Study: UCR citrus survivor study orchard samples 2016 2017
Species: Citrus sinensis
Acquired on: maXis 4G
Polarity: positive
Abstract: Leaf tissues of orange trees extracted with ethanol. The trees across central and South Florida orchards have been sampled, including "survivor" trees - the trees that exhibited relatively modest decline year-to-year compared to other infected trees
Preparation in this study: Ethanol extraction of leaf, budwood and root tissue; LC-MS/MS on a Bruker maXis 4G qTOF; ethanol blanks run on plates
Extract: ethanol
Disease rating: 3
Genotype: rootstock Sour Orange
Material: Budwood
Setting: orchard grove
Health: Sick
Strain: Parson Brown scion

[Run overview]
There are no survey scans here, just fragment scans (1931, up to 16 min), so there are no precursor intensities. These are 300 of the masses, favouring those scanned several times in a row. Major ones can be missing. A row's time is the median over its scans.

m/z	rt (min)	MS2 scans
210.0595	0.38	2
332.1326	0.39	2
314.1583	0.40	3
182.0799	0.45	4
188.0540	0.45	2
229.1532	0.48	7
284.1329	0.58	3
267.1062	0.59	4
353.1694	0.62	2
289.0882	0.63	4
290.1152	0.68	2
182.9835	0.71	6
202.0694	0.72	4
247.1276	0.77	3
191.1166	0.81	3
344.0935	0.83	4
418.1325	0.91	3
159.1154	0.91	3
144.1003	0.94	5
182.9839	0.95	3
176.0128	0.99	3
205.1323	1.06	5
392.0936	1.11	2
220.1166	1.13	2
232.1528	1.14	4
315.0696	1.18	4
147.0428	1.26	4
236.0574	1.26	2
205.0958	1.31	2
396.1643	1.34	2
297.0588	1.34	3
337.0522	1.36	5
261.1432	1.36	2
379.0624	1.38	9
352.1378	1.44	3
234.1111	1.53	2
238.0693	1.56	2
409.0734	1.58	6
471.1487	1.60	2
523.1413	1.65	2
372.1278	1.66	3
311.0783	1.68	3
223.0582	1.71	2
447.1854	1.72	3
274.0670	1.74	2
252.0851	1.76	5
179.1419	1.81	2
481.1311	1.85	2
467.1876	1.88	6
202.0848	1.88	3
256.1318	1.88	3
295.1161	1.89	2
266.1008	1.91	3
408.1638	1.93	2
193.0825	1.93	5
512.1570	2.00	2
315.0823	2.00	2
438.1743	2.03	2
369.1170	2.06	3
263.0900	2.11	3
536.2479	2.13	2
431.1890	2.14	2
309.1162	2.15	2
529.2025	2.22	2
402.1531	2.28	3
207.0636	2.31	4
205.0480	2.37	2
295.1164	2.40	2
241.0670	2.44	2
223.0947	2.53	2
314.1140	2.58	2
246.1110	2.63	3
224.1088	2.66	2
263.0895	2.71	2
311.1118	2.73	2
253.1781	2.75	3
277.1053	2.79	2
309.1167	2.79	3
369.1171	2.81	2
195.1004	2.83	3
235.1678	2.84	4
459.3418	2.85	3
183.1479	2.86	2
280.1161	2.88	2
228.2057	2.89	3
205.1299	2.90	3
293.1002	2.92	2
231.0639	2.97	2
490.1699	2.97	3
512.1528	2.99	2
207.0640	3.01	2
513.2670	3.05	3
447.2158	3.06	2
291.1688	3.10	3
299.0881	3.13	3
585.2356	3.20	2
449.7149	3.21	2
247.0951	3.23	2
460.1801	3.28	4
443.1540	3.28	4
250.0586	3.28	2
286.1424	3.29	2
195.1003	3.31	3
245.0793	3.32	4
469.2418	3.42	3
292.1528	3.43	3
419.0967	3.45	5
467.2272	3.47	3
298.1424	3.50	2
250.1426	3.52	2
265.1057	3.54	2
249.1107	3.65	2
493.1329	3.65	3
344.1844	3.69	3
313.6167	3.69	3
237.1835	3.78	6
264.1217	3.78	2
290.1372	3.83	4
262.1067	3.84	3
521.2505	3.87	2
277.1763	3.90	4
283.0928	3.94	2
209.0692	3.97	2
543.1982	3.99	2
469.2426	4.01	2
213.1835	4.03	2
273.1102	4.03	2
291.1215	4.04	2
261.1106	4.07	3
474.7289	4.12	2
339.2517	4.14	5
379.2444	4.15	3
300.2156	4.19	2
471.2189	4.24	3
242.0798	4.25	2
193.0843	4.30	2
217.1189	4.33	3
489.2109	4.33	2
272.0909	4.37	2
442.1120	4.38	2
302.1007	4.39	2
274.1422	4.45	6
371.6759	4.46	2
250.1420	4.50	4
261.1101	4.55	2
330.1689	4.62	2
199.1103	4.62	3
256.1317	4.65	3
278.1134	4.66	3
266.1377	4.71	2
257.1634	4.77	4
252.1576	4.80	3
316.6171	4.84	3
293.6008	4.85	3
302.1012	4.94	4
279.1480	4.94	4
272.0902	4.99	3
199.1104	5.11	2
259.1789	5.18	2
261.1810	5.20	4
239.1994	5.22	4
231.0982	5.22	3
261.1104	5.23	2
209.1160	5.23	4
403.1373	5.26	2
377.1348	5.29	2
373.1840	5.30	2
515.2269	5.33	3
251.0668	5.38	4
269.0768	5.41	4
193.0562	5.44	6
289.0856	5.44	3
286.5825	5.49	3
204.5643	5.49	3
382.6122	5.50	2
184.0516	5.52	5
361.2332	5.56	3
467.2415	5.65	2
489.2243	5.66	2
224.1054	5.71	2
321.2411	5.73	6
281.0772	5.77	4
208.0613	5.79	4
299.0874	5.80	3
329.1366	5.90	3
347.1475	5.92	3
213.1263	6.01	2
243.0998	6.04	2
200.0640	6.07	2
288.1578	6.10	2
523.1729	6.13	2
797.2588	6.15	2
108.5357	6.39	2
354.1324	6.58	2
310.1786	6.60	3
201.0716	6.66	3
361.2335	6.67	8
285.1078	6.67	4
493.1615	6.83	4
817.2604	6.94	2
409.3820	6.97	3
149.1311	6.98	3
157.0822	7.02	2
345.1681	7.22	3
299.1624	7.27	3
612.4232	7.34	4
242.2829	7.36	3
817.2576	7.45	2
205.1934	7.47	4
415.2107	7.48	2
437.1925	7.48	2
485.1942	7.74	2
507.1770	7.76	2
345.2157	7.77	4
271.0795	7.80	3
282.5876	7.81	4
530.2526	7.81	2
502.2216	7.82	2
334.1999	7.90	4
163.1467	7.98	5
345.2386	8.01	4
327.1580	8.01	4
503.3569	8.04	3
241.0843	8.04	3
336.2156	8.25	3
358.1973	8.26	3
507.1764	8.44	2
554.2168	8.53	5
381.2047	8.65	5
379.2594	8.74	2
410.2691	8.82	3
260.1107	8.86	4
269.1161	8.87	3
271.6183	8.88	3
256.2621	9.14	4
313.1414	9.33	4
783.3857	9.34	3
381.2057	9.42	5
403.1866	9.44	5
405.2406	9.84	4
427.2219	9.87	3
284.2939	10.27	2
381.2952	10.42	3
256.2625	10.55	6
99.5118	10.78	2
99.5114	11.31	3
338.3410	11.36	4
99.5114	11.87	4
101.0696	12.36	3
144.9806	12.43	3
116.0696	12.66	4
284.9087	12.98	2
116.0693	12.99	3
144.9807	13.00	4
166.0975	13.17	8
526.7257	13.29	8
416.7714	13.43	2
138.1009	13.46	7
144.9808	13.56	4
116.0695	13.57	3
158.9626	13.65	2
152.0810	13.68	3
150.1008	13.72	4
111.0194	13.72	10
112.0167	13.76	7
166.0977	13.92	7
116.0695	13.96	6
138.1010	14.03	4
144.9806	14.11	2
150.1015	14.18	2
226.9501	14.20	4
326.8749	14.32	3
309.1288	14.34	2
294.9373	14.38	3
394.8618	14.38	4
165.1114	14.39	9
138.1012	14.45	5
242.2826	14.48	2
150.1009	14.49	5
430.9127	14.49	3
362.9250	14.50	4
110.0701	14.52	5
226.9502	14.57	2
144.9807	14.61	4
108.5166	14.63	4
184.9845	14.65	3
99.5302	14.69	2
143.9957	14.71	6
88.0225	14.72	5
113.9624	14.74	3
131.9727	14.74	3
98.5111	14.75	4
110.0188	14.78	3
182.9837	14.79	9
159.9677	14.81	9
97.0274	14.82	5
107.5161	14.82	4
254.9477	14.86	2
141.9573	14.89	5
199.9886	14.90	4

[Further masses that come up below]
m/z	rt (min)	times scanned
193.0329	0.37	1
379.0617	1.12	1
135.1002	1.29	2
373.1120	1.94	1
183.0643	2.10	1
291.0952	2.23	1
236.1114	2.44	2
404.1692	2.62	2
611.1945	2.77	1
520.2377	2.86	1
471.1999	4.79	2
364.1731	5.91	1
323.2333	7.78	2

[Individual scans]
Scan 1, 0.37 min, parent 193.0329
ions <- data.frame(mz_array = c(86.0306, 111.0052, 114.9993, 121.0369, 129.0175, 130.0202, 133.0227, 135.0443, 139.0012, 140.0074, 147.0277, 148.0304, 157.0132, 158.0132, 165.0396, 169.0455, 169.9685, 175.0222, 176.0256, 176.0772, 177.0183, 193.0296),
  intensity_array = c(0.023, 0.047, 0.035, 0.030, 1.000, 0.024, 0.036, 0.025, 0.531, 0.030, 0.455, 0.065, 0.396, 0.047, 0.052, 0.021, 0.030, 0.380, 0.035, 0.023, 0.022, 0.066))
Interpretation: [M+H]+, C6H8O7, C(=O)(O)C(O)(CC(=O)O)CC(=O)O, Citric acid [level 2]. Compound class: Organic acids and derivatives > Carboxylic acids and derivatives.
Peak assignments:
  175.0222 = C6H7O6+
  147.0277 = C5H7O5+
  129.0175 = C5H5O4+

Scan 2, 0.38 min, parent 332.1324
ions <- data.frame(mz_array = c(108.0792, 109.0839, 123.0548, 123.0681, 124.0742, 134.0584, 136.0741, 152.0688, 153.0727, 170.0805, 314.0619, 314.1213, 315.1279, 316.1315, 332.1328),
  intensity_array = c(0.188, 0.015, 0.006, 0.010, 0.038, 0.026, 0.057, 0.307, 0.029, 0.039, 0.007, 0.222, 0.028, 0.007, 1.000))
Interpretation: C14H21NO8, [M+H]+: Pyridoxine + O-Hex or an isomer (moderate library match). Cc1ncc(COC2OC(CO)C(O)C(O)C2O)c(CO)c1O. Class: Organoheterocyclic compounds / Pyridines and derivatives.
Peak assignments:
  332.1328 = C14H22NO8+ precursor
  314.1213 = C14H20NO7+
  170.0805 = C8H12NO3+
  152.0688 = C8H10NO2+
  136.0741 = C8H10NO+
  134.0584 = C8H8NO+
  124.0742 = C7H10NO+
  108.0792 = C7H10N+

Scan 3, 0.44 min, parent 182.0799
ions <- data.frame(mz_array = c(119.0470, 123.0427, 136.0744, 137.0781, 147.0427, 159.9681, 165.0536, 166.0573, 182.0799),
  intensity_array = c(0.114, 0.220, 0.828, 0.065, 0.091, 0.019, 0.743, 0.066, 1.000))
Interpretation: Tyrosine, C9H11NO3, [M+H]+, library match (level 2). SMILES NC(Cc1ccc(O)cc1)C(=O)O. Class: Organic acids and derivatives > Carboxylic acids and derivatives.
Peak assignments:
  182.0799 = C9H12NO3+ precursor
  165.0536 = C9H9O3+
  147.0427 = C9H7O2+
  136.0744 = C8H10NO+
  123.0427 = C7H7O2+

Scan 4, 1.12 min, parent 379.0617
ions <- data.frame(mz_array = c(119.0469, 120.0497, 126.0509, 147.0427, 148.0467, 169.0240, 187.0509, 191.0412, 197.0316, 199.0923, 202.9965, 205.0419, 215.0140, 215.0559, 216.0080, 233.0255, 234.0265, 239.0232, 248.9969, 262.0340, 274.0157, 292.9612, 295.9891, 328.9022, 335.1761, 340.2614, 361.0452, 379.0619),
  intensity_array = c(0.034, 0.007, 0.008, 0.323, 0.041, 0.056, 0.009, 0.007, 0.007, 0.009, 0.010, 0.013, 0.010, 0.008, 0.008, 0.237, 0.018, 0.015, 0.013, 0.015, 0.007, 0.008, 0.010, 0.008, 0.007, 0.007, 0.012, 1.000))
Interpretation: Tentatively Coumaroyl + C6H9O8, O=C(C=Cc1ccc(O)cc1)OC(C(=O)O)C(O)C(O)C(O)C(=O)O (C15H16O10, [M+Na]+). Confidence 0.64.
Peak assignments:
  379.0619 = C15H16NaO10+ precursor
  233.0255 = C6H10NaO8+
  169.0240 = C9H6NaO2+
  147.0427 = C9H7O2+
Chance of each structure for C15H16O10 [M+Na]+:
  Coumaroyl + C6H9O8, O=C(C=Cc1ccc(O)cc1)OC(C(=O)O)C(O)C(O)C(O)C(=O)O: 0.64
  other: 0.36

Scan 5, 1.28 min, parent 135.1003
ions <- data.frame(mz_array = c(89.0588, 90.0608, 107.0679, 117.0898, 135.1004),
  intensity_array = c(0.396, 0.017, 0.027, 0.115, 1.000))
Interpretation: [M+H]+ of C6H14O3, probably 2-(2-Ethoxyethoxy)ethanol, CCOCCOCCO. Confidence 0.80. Class: Organooxygen compounds.
Peak assignments:
  135.1004 = C6H15O3+ precursor
  117.0898 = C6H13O2+
  89.0588 = C4H9O2+
Chance of each structure for C6H14O3 [M+H]+:
  2-(2-Ethoxyethoxy)ethanol, CCOCCOCCO: 0.80
  other: 0.20

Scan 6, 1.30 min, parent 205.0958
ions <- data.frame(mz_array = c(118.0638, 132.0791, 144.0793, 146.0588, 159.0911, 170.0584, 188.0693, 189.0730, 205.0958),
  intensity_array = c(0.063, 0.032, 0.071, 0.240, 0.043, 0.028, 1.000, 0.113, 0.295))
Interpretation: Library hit: Tryptophan; C11H12N2O2; [M+H]+; [nH]1cc(CC(N)C(=O)O)c2ccccc12. The isomer O=C(O)CNCc1c[nH]c2ccccc12 fits about as well. Belongs to Organoheterocyclic compounds / Indoles and derivatives.
Peak assignments:
  205.0958 = C11H13N2O2+ precursor
  188.0693 = C11H10NO2+
  170.0584 = C11H8NO+
  159.0911 = C10H11N2+
  146.0588 = C9H8NO+
  144.0793 = C10H10N+
  132.0791 = C9H10N+
  118.0638 = C8H8N+

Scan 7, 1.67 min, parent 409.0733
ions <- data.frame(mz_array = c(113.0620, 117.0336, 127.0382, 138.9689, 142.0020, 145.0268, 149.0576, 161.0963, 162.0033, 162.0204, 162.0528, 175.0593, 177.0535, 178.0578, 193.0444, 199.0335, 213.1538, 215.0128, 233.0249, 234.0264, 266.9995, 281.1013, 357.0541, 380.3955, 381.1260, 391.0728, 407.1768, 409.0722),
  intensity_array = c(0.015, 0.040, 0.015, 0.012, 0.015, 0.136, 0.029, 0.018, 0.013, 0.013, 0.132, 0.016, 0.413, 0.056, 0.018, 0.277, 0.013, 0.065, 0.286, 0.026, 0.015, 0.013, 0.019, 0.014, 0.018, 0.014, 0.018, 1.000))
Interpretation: [M+Na]+ of C16H18O11, probably O-Feruloylgalactaric acid, COc1cc(C=CC(=O)OC(C(=O)O)C(O)C(O)C(O)C(=O)O)ccc1O. Confidence 0.83. Class: Organooxygen compounds.
Peak assignments:
  409.0722 = C16H18NaO11+ precursor
  233.0249 = C6H10NaO8+
  193.0444 = C8H10NaO4+
  177.0535 = C10H9O3+ feruloyl acylium
  149.0576 = C9H9O2+ (piece *C=Cc1ccc(O)c(OC)c1)
  145.0268 = C9H5O2+
Chance of each structure for C16H18O11 [M+Na]+:
  O-Feruloylgalactaric acid, COc1cc(C=CC(=O)OC(C(=O)O)C(O)C(O)C(O)C(=O)O)ccc1O: 0.83
  other: 0.17

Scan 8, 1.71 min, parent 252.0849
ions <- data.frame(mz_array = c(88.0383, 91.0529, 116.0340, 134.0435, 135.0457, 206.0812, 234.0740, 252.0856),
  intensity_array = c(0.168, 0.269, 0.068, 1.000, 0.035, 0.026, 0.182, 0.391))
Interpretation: Level 2: Phenylacetylaspartic acid | C12H13NO5 | [M+H]+ | N(C(=O)Cc1ccccc1)C(CC(=O)O)C(=O)O. Belongs to Organic acids and derivatives / Carboxylic acids and derivatives.
Peak assignments:
  252.0856 = C12H14NO5+ precursor
  234.0740 = C12H12NO4+
  134.0435 = C4H8NO4+ (piece *NC(CC(=O)O)C(=O)O)
  116.0340 = C4H6NO3+
  91.0529 = C7H7+ benzyl/tropylium
  88.0383 = C3H6NO2+

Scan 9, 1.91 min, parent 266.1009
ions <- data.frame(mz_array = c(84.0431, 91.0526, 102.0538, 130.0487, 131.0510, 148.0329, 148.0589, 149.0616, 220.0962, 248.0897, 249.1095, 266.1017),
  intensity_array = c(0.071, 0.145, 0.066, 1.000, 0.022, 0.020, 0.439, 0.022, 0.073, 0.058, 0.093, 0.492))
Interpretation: Neutral formula C13H15NO5 ([M+H]+); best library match N-Phenylacetylglutamic acid, SMILES C(CC(=O)O)C(NC(=O)Cc1ccccc1)C(=O)O. Belongs to Organic acids and derivatives > Carboxylic acids and derivatives.
Peak assignments:
  266.1017 = C13H16NO5+ precursor
  148.0589 = C5H10NO4+ (piece *NC(CCC(=O)O)C(=O)O)
  130.0487 = C5H8NO3+
  102.0538 = C4H8NO2+
  91.0526 = C7H7+ benzyl/tropylium
  84.0431 = C4H6NO+

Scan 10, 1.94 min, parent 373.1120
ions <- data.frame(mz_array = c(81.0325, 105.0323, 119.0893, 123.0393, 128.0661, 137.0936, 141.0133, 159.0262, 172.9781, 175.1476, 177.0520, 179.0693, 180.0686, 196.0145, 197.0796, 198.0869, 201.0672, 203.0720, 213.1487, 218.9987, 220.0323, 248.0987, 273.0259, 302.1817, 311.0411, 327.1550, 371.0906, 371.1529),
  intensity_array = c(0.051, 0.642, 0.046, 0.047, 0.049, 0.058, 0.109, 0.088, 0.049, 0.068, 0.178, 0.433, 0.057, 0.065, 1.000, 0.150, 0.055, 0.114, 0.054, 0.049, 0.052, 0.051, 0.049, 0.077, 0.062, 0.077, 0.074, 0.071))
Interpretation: [M+H]+ of C16H20O10; a weak lead is O=C(OCC(O)COC1OC(C(=O)O)C(O)C(O)C1O)c1ccccc1 or something close to it. This scan alone may not settle the call. Confidence 0.58.
Peak assignments:
  198.0869 = C10H14O4+•
  197.0796 = C10H13O4+
  179.0693 = C10H11O3+
  105.0323 = C7H5O+
  81.0325 = C5H5O+
Chance of each structure for C16H20O10 [M+H]+:
  O=C(OCC(O)COC1OC(C(=O)O)C(O)C(O)C1O)c1ccccc1: 0.31
  other: 0.69

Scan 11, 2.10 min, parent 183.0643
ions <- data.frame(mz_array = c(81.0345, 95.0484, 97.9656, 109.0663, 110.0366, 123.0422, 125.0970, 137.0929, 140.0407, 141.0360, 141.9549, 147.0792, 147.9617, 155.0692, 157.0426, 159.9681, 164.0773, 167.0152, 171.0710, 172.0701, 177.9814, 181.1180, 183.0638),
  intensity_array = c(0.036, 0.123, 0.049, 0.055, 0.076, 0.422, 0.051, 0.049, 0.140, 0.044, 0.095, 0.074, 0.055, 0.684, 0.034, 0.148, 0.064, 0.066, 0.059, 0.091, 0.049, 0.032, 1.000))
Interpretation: Tentatively Syringaldehyde, COc1cc(C=O)cc(OC)c1O (C9H10O4, [M+H]+). The call may need more than this one scan. Confidence 0.53.
Peak assignments:
  183.0638 = C9H11O4+ precursor
  155.0692 = C8H11O3+
  123.0422 = C7H7O2+
  95.0484 = C6H7O+
Chance of each structure for C9H10O4 [M+H]+:
  Syringaldehyde, COc1cc(C=O)cc(OC)c1O: 0.53
  other: 0.47

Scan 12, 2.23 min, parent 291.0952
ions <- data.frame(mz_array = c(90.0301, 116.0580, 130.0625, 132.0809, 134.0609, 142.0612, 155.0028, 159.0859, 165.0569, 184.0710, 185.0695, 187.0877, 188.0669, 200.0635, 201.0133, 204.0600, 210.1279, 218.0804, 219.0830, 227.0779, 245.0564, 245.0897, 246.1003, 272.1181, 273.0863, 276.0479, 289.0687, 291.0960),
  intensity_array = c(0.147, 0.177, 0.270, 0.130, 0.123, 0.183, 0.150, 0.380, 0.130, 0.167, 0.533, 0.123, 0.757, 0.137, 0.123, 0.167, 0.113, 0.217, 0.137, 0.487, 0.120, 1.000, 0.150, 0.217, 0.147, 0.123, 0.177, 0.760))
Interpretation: [M+H]+ of C14H14N2O5; probably Malonyltryptophan, O=C(O)CC(=O)NC(Cc1c[nH]c2ccccc12)C(=O)O or a near isomer.

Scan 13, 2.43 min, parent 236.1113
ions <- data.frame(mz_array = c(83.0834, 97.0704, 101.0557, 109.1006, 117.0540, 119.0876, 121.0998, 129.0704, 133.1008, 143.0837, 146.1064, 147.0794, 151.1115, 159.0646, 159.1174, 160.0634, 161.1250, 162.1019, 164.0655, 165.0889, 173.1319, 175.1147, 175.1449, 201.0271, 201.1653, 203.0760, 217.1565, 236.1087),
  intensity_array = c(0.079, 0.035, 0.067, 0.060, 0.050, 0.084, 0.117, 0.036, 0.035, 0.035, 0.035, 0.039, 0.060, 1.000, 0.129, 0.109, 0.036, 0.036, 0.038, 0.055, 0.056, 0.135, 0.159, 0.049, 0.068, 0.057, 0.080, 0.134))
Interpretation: Tentatively triacetin, CC(=O)OCC(COC(C)=O)OC(C)=O (C9H14O6, [M+NH4]+). Confidence 0.57.
Peak assignments:
  236.1087 = C9H18NO6+ precursor
  159.0646 = C7H11O4+
  117.0540 = C5H9O3+
  109.1006 = C8H13+
Chance of each structure for C9H14O6 [M+NH4]+:
  triacetin, CC(=O)OCC(COC(C)=O)OC(C)=O: 0.57
  dimethyl 3-acetyloxypentanedioate, COC(=O)CC(CC(=O)OC)OC(C)=O: 0.05
  other: 0.38

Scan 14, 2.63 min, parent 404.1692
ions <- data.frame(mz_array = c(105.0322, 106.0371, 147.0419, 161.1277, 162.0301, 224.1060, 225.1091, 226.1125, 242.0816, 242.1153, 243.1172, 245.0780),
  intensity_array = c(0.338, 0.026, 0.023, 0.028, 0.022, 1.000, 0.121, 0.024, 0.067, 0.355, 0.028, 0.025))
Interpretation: [M+H]+ of C21H25NO7; a weak lead is O=C(NCC(OC1OC(CO)C(O)C(O)C1O)c1ccccc1)c1ccccc1 or something close to it. Confidence 0.69.
Peak assignments:
  242.1153 = C15H16NO2+
  224.1060 = C15H14NO+
  105.0322 = C7H5O+

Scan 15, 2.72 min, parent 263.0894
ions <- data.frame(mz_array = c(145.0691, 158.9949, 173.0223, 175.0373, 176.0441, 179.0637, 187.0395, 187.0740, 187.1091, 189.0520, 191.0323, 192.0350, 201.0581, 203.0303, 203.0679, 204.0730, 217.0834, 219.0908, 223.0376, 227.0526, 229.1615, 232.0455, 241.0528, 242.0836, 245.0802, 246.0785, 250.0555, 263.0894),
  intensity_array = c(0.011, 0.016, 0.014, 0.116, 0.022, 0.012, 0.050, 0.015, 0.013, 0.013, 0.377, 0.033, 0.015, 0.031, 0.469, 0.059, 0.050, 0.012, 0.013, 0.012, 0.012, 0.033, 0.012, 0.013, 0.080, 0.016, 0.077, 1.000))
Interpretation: [M+H]+ of C14H14O5; a weak lead is Khellactone, CC1(C)Oc2ccc3ccc(=O)oc3c2C(O)C1O or something close to it. This scan alone may not settle the call. Confidence 0.51.
Peak assignments:
  263.0894 = C14H15O5+ precursor
  217.0834 = C13H13O3+
  203.0679 = C12H11O3+
  191.0323 = C10H7O4+
  175.0373 = C10H7O3+
Chance of each structure for C14H14O5 [M+H]+:
  Khellactone, CC1(C)Oc2ccc3ccc(=O)oc3c2C(O)C1O: 0.31
  CC1(C)Oc2cc3oc(=O)ccc3cc2C(O)C1O: 0.07
  other: 0.62

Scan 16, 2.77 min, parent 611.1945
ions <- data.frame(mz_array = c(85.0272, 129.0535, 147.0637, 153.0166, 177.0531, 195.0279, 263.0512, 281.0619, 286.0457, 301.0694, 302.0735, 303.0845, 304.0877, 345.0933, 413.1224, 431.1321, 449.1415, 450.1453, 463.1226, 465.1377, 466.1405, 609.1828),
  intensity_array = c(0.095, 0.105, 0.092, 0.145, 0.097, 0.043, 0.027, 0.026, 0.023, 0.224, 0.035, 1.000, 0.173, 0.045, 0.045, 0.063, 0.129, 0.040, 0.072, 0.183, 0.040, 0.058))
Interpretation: [M+H]+ of C28H34O15; probably Hesperidin, COc1ccc(C2CC(=O)c3c(O)cc(OC4OC(COC5OC(C)C(O)C(O)C5O)C(O)C(O)C4O)cc3O2)cc1O or a near isomer. Confidence 0.80. Class: Flavonoids.
Peak assignments:
  449.1415 = C22H25O10+
  345.0933 = C18H17O7+
  303.0845 = C16H15O6+
  195.0279 = C9H7O5+
  177.0531 = C10H9O3+
  153.0166 = C7H5O4+
  147.0637 = C6H11O4+
  129.0535 = C6H9O3+
  85.0272 = C4H5O2+
Chance of each structure for C28H34O15 [M+H]+:
  Hesperidin, COc1ccc(C2CC(=O)c3c(O)cc(OC4OC(COC5OC(C)C(O)C(O)C5O)C(O)C(O)C4O)cc3O2)cc1O: 0.34
  Neohesperidin, COc1ccc(C2CC(=O)c3c(O)cc(OC4OC(CO)C(O)C(O)C4OC4OC(C)C(O)C(O)C4O)cc3O2)cc1O: 0.04
  Clematin, COc1cc(C2CC(=O)c3c(O)cc(OC4OC(COC5OC(C)C(O)C(O)C5O)C(O)C(O)C4O)cc3O2)ccc1O: 0.04
  COc1ccc(C=CC(=O)c2c(O)cc(OC3OC(CO)C(O)C(O)C3OC3OC(C)C(O)C(O)C3O)cc2O)cc1O: 0.04
  other: 0.54

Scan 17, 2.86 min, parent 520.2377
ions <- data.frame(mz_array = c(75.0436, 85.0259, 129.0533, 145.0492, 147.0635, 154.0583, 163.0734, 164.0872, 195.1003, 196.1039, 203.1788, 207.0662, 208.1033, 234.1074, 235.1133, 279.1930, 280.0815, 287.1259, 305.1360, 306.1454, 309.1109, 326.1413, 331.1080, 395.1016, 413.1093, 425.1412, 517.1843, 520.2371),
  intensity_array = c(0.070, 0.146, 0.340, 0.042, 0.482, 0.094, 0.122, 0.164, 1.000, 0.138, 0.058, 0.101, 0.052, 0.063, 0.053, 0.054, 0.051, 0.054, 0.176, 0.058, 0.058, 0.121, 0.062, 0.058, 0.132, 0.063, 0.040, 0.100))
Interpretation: [M+NH4]+ of C23H34O12; a weak lead is C=CCc1cc(OC)c(OC2OC(COC3OC(C)C(O)C(O)C3O)C(O)C(O)C2O)c(OC)c1 or something close to it. Confidence 0.51.
Peak assignments:
  520.2371 = C23H38NO12+ precursor
  425.1412 = C20H25O10+
  326.1413 = C12H24NO9+
  279.1930 = C17H27O3+
  207.0662 = C14H9NO+•
  195.1003 = C11H15O3+
  163.0734 = C10H11O2+
  147.0635 = C6H11O4+
  145.0492 = C6H9O4+
  129.0533 = C6H9O3+
  75.0436 = C3H7O2+
Chance of each structure for C23H34O12 [M+NH4]+:
  C=CCc1cc(OC)c(OC2OC(COC3OC(C)C(O)C(O)C3O)C(O)C(O)C2O)c(OC)c1: 0.37
  other: 0.63

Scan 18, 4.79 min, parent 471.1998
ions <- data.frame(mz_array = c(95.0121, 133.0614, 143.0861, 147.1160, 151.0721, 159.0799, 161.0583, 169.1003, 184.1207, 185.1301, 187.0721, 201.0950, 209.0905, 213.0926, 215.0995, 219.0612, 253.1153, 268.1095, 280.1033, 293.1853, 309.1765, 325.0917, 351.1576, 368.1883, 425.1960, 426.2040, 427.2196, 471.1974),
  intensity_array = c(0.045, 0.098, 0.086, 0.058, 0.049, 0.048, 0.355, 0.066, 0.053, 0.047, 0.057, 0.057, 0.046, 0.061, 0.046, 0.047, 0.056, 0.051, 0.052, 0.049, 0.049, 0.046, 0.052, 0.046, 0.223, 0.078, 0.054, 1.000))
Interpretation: [M+H]+ of C26H30O8; a weak lead is Limonin, CC1(C)OC2CC(=O)OCC23C1CC(=O)C1(C)C3CCC2(C)C(c3ccoc3)OC(=O)C3OC321 or something close to it.

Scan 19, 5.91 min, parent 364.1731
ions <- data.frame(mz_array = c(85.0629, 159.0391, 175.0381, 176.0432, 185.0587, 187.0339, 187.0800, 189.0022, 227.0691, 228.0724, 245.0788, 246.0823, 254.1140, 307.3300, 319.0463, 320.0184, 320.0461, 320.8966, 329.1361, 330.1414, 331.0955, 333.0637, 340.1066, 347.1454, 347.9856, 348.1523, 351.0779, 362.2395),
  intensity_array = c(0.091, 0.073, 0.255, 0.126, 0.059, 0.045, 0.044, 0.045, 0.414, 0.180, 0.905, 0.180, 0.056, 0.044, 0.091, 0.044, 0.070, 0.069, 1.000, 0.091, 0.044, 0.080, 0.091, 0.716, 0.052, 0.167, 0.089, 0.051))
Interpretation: [M+NH4]+ of C19H22O6; a weak lead is CC(C)CC(=O)OC1C(O)c2c(ccc3ccc(=O)oc23)OC1(C)C or something close to it. Confidence 0.50. Class: Coumarins and derivatives.
Peak assignments:
  348.1523 = C19H24O6+•
  347.1454 = C19H23O6+
  329.1361 = C19H21O5+
  245.0788 = C14H13O4+
  185.0587 = C12H9O2+
  175.0381 = C10H7O3+
Chance of each structure for C19H22O6 [M+NH4]+:
  CC(C)CC(=O)OC1C(O)c2c(ccc3ccc(=O)oc23)OC1(C)C: 0.34
  CC(C)CC(=O)OC1c2c(ccc3ccc(=O)oc23)OC(C)(C)C1O: 0.08
  CCC(C)C(=O)OC1C(O)c2c(ccc3ccc(=O)oc23)OC1(C)C: 0.06
  CCC(C)C(=O)OC1c2c(ccc3ccc(=O)oc23)OC(C)(C)C1O: 0.03
  other: 0.49

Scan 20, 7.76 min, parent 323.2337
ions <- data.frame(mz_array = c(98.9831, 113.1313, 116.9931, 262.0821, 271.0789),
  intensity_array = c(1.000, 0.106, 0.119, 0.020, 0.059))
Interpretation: Tentatively Bis(2-ethylhexyl) phosphate, CCCCC(CC)COP(=O)(O)OCC(CC)CCCC (C16H35O4P, [M+H]+). Confidence 0.62. Class: Organic phosphoric acids and derivatives.
Peak assignments:
  113.1313 = C8H17+
  98.9831 = H4O4P+
Chance of each structure for C16H35O4P [M+H]+:
  Bis(2-ethylhexyl) phosphate, CCCCC(CC)COP(=O)(O)OCC(CC)CCCC: 0.62
  other: 0.38

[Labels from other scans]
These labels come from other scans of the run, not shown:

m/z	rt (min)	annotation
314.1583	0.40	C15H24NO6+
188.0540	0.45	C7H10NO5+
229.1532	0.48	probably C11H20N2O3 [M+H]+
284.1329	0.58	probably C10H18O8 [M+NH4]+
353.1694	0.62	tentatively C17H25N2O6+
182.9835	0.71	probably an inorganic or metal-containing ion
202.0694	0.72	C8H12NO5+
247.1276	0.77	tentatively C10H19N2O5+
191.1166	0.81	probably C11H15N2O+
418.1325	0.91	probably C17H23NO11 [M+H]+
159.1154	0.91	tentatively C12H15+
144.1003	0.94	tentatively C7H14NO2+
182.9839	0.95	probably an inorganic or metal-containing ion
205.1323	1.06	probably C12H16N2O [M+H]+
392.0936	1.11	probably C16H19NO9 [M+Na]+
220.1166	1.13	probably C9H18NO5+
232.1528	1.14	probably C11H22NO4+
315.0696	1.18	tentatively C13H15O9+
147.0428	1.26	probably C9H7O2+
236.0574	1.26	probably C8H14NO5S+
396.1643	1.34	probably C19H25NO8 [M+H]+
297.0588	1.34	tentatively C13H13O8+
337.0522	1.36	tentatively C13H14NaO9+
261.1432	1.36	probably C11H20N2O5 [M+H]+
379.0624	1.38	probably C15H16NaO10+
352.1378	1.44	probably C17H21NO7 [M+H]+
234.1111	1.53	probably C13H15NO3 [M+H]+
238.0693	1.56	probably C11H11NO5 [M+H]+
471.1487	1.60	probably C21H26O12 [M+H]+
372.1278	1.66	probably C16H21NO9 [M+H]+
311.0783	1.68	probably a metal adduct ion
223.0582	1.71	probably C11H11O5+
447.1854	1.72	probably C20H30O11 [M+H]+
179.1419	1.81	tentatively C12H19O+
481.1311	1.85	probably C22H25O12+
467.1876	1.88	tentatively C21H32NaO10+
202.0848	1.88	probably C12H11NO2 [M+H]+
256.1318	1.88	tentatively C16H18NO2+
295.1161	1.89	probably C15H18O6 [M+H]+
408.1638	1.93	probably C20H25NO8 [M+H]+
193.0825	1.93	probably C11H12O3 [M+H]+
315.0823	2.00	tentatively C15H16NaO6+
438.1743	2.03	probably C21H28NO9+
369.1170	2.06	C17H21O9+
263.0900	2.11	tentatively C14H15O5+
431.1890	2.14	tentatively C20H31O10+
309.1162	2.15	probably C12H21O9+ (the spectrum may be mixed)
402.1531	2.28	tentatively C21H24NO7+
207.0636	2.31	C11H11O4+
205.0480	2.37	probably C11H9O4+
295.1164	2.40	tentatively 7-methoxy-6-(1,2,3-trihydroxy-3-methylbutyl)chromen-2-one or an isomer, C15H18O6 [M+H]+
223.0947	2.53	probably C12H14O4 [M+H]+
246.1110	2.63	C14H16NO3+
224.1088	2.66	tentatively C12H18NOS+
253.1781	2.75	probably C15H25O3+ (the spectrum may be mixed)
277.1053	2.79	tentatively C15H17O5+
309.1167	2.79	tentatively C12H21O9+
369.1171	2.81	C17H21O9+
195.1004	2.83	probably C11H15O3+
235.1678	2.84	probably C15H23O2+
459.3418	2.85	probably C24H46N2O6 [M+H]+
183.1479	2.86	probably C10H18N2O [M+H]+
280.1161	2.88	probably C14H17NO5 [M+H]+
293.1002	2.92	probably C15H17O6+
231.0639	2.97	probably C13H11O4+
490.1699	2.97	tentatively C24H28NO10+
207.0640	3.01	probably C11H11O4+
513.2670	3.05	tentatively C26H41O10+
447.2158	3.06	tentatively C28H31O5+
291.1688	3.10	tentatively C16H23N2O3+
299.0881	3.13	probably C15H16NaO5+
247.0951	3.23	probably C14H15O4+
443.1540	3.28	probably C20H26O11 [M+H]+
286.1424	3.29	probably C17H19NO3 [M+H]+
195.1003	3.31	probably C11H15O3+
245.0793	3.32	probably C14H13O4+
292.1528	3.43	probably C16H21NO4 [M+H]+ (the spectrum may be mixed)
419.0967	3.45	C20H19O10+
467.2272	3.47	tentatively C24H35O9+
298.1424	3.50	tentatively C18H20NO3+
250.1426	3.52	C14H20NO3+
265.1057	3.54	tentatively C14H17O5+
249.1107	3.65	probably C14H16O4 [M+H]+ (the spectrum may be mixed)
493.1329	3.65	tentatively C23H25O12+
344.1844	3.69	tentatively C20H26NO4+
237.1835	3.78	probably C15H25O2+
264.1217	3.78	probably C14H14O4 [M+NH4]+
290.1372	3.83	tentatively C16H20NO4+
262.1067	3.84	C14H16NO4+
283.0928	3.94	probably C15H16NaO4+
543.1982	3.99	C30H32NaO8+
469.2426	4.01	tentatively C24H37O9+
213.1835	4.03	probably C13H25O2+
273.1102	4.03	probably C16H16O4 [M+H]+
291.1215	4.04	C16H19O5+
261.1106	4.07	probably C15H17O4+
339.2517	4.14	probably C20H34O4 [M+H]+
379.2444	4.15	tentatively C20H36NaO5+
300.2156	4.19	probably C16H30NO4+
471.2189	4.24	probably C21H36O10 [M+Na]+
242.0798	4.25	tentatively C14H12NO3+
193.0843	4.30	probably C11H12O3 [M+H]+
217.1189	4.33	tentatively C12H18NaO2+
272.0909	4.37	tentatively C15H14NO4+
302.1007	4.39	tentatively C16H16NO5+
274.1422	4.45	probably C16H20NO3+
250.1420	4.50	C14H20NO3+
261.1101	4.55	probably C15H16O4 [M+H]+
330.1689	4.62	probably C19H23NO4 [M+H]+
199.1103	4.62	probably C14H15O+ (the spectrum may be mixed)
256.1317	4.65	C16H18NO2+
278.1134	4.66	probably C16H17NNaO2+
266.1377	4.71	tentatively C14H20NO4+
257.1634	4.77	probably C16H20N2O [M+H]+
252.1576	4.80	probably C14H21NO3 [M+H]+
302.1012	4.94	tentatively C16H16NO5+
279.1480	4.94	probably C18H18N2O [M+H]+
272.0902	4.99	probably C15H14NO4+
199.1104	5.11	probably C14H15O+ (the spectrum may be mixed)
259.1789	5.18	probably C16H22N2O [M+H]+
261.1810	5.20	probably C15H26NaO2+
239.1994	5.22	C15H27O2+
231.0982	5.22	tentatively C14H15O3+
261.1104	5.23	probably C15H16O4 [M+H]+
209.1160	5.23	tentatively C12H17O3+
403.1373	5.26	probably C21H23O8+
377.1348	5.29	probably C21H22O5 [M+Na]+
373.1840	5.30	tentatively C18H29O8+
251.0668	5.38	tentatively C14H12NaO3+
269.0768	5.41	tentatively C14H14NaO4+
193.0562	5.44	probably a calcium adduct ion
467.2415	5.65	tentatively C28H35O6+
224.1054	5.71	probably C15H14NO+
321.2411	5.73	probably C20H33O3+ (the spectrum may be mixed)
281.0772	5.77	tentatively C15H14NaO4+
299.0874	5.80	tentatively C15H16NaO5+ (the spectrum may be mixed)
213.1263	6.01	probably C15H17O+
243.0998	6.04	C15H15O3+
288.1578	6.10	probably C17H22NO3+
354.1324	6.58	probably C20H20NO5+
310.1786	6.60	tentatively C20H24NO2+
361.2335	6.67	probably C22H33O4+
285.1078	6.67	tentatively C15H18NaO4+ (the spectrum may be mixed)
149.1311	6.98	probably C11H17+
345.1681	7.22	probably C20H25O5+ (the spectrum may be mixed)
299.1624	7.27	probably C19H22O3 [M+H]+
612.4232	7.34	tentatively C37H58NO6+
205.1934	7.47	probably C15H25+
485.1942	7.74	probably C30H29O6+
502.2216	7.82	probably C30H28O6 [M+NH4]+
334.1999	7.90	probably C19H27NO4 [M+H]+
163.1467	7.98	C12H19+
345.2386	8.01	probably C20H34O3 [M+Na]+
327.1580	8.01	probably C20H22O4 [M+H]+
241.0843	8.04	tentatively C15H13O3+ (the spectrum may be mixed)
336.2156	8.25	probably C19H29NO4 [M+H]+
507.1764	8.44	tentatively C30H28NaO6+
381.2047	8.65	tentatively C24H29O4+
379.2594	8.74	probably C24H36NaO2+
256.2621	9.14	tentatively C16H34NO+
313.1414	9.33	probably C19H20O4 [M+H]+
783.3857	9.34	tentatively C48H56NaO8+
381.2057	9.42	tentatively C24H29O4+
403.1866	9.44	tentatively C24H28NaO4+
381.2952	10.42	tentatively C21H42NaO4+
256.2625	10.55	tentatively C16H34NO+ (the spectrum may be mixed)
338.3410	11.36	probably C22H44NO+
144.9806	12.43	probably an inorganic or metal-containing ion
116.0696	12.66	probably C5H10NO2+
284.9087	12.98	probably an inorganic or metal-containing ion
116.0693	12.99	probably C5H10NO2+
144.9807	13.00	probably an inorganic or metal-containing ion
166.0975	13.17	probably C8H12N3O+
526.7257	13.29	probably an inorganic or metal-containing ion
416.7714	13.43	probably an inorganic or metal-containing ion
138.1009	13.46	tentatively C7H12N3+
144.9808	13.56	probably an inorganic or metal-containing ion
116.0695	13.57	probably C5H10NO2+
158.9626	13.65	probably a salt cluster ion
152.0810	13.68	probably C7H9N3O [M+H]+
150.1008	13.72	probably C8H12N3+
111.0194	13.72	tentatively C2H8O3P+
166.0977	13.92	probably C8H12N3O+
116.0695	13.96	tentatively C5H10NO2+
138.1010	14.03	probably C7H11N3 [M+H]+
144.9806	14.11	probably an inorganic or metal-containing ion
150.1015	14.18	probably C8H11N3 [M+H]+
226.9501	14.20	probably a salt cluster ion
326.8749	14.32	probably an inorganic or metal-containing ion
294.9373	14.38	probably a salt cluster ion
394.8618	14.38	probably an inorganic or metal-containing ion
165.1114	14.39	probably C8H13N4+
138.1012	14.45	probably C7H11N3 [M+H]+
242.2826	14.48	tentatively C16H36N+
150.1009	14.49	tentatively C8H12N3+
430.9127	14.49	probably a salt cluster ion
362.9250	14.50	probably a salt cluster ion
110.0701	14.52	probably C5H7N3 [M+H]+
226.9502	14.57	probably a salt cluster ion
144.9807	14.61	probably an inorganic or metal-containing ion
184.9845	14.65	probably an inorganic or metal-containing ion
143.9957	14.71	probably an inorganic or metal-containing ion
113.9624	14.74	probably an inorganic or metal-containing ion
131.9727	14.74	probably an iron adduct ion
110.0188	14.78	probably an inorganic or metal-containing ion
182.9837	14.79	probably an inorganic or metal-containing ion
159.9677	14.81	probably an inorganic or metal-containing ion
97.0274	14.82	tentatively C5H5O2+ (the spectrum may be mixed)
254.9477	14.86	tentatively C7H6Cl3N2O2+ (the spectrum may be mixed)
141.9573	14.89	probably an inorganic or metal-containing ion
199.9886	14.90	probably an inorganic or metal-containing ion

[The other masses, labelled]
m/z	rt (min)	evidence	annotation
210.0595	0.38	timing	probably [M+NH4]+ of the molecule that gives 193.0329 (putatively Citric acid)
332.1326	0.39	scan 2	tentatively Pyridoxine + O-Hex or an isomer, C14H21NO8 [M+H]+
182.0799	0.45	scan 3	putatively Tyrosine, C9H11NO3 [M+H]+
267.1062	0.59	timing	probably [M+H]+ of the molecule that gives 284.1329 (C10H18O8)
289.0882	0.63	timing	probably [M+Na]+ of the molecule that gives 284.1329 (C10H18O8)
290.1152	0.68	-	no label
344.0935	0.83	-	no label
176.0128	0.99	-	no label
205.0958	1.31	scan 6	putatively Tryptophan or an isomer, C11H12N2O2 [M+H]+
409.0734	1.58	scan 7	likely O-Feruloylgalactaric acid, C16H18O11 [M+Na]+
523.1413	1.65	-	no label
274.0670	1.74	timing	probably [M+Na]+ of the molecule that gives 252.0851 (putatively Phenylacetylaspartic acid)
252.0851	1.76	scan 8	putatively Phenylacetylaspartic acid, C12H13NO5 [M+H]+
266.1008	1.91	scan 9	putatively N-Phenylacetylglutamic acid, C13H15NO5 [M+H]+
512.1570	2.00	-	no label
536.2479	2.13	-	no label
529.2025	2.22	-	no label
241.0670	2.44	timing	probably [M+Na]+ of the molecule that gives 236.1114 (tentatively triacetin)
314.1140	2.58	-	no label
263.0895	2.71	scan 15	tentatively Khellactone or an isomer, C14H14O5 [M+H]+
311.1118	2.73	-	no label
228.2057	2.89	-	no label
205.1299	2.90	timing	probably [M+Na]+ of the molecule that gives 183.1479 (C10H18N2O)
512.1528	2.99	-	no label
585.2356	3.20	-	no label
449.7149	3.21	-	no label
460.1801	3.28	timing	probably [M+NH4]+ of the molecule that gives 443.1540 (C20H26O11)
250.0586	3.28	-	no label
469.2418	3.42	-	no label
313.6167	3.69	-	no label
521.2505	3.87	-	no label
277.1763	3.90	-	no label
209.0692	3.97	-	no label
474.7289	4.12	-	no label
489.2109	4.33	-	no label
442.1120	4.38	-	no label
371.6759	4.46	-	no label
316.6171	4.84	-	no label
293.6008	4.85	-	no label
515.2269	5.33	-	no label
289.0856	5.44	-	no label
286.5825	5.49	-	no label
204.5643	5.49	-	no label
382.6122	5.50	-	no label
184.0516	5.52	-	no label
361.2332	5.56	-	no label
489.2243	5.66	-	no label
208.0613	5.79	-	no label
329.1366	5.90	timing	probably [M+H-H2O]+ of the molecule that gives 364.1731 (C19H22O6)
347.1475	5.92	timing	probably [M+H]+ of the molecule that gives 364.1731 (C19H22O6)
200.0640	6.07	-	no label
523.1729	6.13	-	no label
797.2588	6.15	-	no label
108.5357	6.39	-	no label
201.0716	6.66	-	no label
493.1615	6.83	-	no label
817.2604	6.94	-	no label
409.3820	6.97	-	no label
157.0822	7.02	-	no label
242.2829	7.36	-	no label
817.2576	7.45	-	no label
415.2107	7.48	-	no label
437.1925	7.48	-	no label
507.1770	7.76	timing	probably [M+Na]+ of the molecule that gives 502.2216 (C30H28O6)
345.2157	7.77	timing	probably [M+Na]+ of the molecule that gives 323.2333 (tentatively Bis(2-ethylhexyl) phosphate), usually a lab contaminant
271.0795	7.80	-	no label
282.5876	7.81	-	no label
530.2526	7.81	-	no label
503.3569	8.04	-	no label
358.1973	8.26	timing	probably [M+Na]+ of the molecule that gives 336.2156 (C19H29NO4)
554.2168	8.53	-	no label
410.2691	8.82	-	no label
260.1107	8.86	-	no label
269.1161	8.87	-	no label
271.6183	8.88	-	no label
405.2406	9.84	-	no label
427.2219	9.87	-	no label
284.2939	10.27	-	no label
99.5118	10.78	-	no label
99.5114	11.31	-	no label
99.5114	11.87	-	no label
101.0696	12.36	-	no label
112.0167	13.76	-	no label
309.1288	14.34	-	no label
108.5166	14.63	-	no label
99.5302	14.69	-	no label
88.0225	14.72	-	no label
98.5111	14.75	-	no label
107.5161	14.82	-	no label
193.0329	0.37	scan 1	putatively Citric acid, C6H8O7 [M+H]+
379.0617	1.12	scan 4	tentatively Coumaroyl + C6H9O8, C15H16O10 [M+Na]+
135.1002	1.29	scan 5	likely 2-(2-Ethoxyethoxy)ethanol, C6H14O3 [M+H]+, usually a lab contaminant
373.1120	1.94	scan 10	tentatively O=C(OCC(O)COC1OC(C(=O)O)C(O)C(O)C1O)c1ccccc1 or an isomer, C16H20O10 [M+H]+
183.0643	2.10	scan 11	tentatively Syringaldehyde, C9H10O4 [M+H]+
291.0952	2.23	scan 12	likely Malonyltryptophan or an isomer, C14H14N2O5 [M+H]+
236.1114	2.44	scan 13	tentatively triacetin, C9H14O6 [M+NH4]+
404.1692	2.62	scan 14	tentatively O=C(NCC(OC1OC(CO)C(O)C(O)C1O)c1ccccc1)c1ccccc1 or an isomer, C21H25NO7 [M+H]+
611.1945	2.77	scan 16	likely Hesperidin or an isomer, C28H34O15 [M+H]+
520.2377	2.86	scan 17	tentatively C=CCc1cc(OC)c(OC2OC(COC3OC(C)C(O)C(O)C3O)C(O)C(O)C2O)c(OC)c1 or an isomer, C23H34O12 [M+NH4]+
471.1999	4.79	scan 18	tentatively Limonin or an isomer, C26H30O8 [M+H]+
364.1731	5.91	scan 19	tentatively CC(C)CC(=O)OC1C(O)c2c(ccc3ccc(=O)oc23)OC1(C)C or an isomer, C19H22O6 [M+NH4]+
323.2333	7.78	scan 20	tentatively Bis(2-ethylhexyl) phosphate, C16H35O4P [M+H]+, usually a lab contaminant

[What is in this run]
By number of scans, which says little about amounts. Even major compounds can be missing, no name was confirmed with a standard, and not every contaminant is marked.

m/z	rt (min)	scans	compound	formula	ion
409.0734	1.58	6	likely O-Feruloylgalactaric acid	C16H18O11	[M+Na]+
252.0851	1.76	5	putatively Phenylacetylaspartic acid	C12H13NO5	[M+H]+
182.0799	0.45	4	putatively Tyrosine	C9H11NO3	[M+H]+
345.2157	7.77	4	tentatively Bis(2-ethylhexyl) phosphate, usually a lab contaminant	C16H35O4P	probably [M+Na]+
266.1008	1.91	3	putatively N-Phenylacetylglutamic acid	C13H15NO5	[M+H]+
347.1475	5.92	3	tentatively CC(C)CC(=O)OC1C(O)c2c(ccc3ccc(=O)oc23)OC1(C)C or an isomer	C19H22O6	probably [M+H]+
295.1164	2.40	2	tentatively 7-methoxy-6-(1,2,3-trihydroxy-3-methylbutyl)chromen-2-one or an isomer	C15H18O6	[M+H]+
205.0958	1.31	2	putatively Tryptophan or an isomer	C11H12N2O2	[M+H]+
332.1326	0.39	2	tentatively Pyridoxine + O-Hex or an isomer	C14H21NO8	[M+H]+
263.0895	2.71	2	tentatively Khellactone or an isomer	C14H14O5	[M+H]+
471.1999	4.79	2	tentatively Limonin or an isomer	C26H30O8	[M+H]+
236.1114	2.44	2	tentatively triacetin	C9H14O6	[M+NH4]+
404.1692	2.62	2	tentatively O=C(NCC(OC1OC(CO)C(O)C(O)C1O)c1ccccc1)c1ccccc1 or an isomer	C21H25NO7	[M+H]+
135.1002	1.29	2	likely 2-(2-Ethoxyethoxy)ethanol, usually a lab contaminant	C6H14O3	[M+H]+
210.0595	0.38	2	putatively Citric acid	C6H8O7	probably [M+NH4]+
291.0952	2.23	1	likely Malonyltryptophan or an isomer	C14H14N2O5	[M+H]+
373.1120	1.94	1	tentatively O=C(OCC(O)COC1OC(C(=O)O)C(O)C(O)C1O)c1ccccc1 or an isomer	C16H20O10	[M+H]+
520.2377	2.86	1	tentatively C=CCc1cc(OC)c(OC2OC(COC3OC(C)C(O)C(O)C3O)C(O)C(O)C2O)c(OC)c1 or an isomer	C23H34O12	[M+NH4]+
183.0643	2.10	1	tentatively Syringaldehyde	C9H10O4	[M+H]+
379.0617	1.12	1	tentatively Coumaroyl + C6H9O8	C15H16O10	[M+Na]+
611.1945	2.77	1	likely Hesperidin or an isomer	C28H34O15	[M+H]+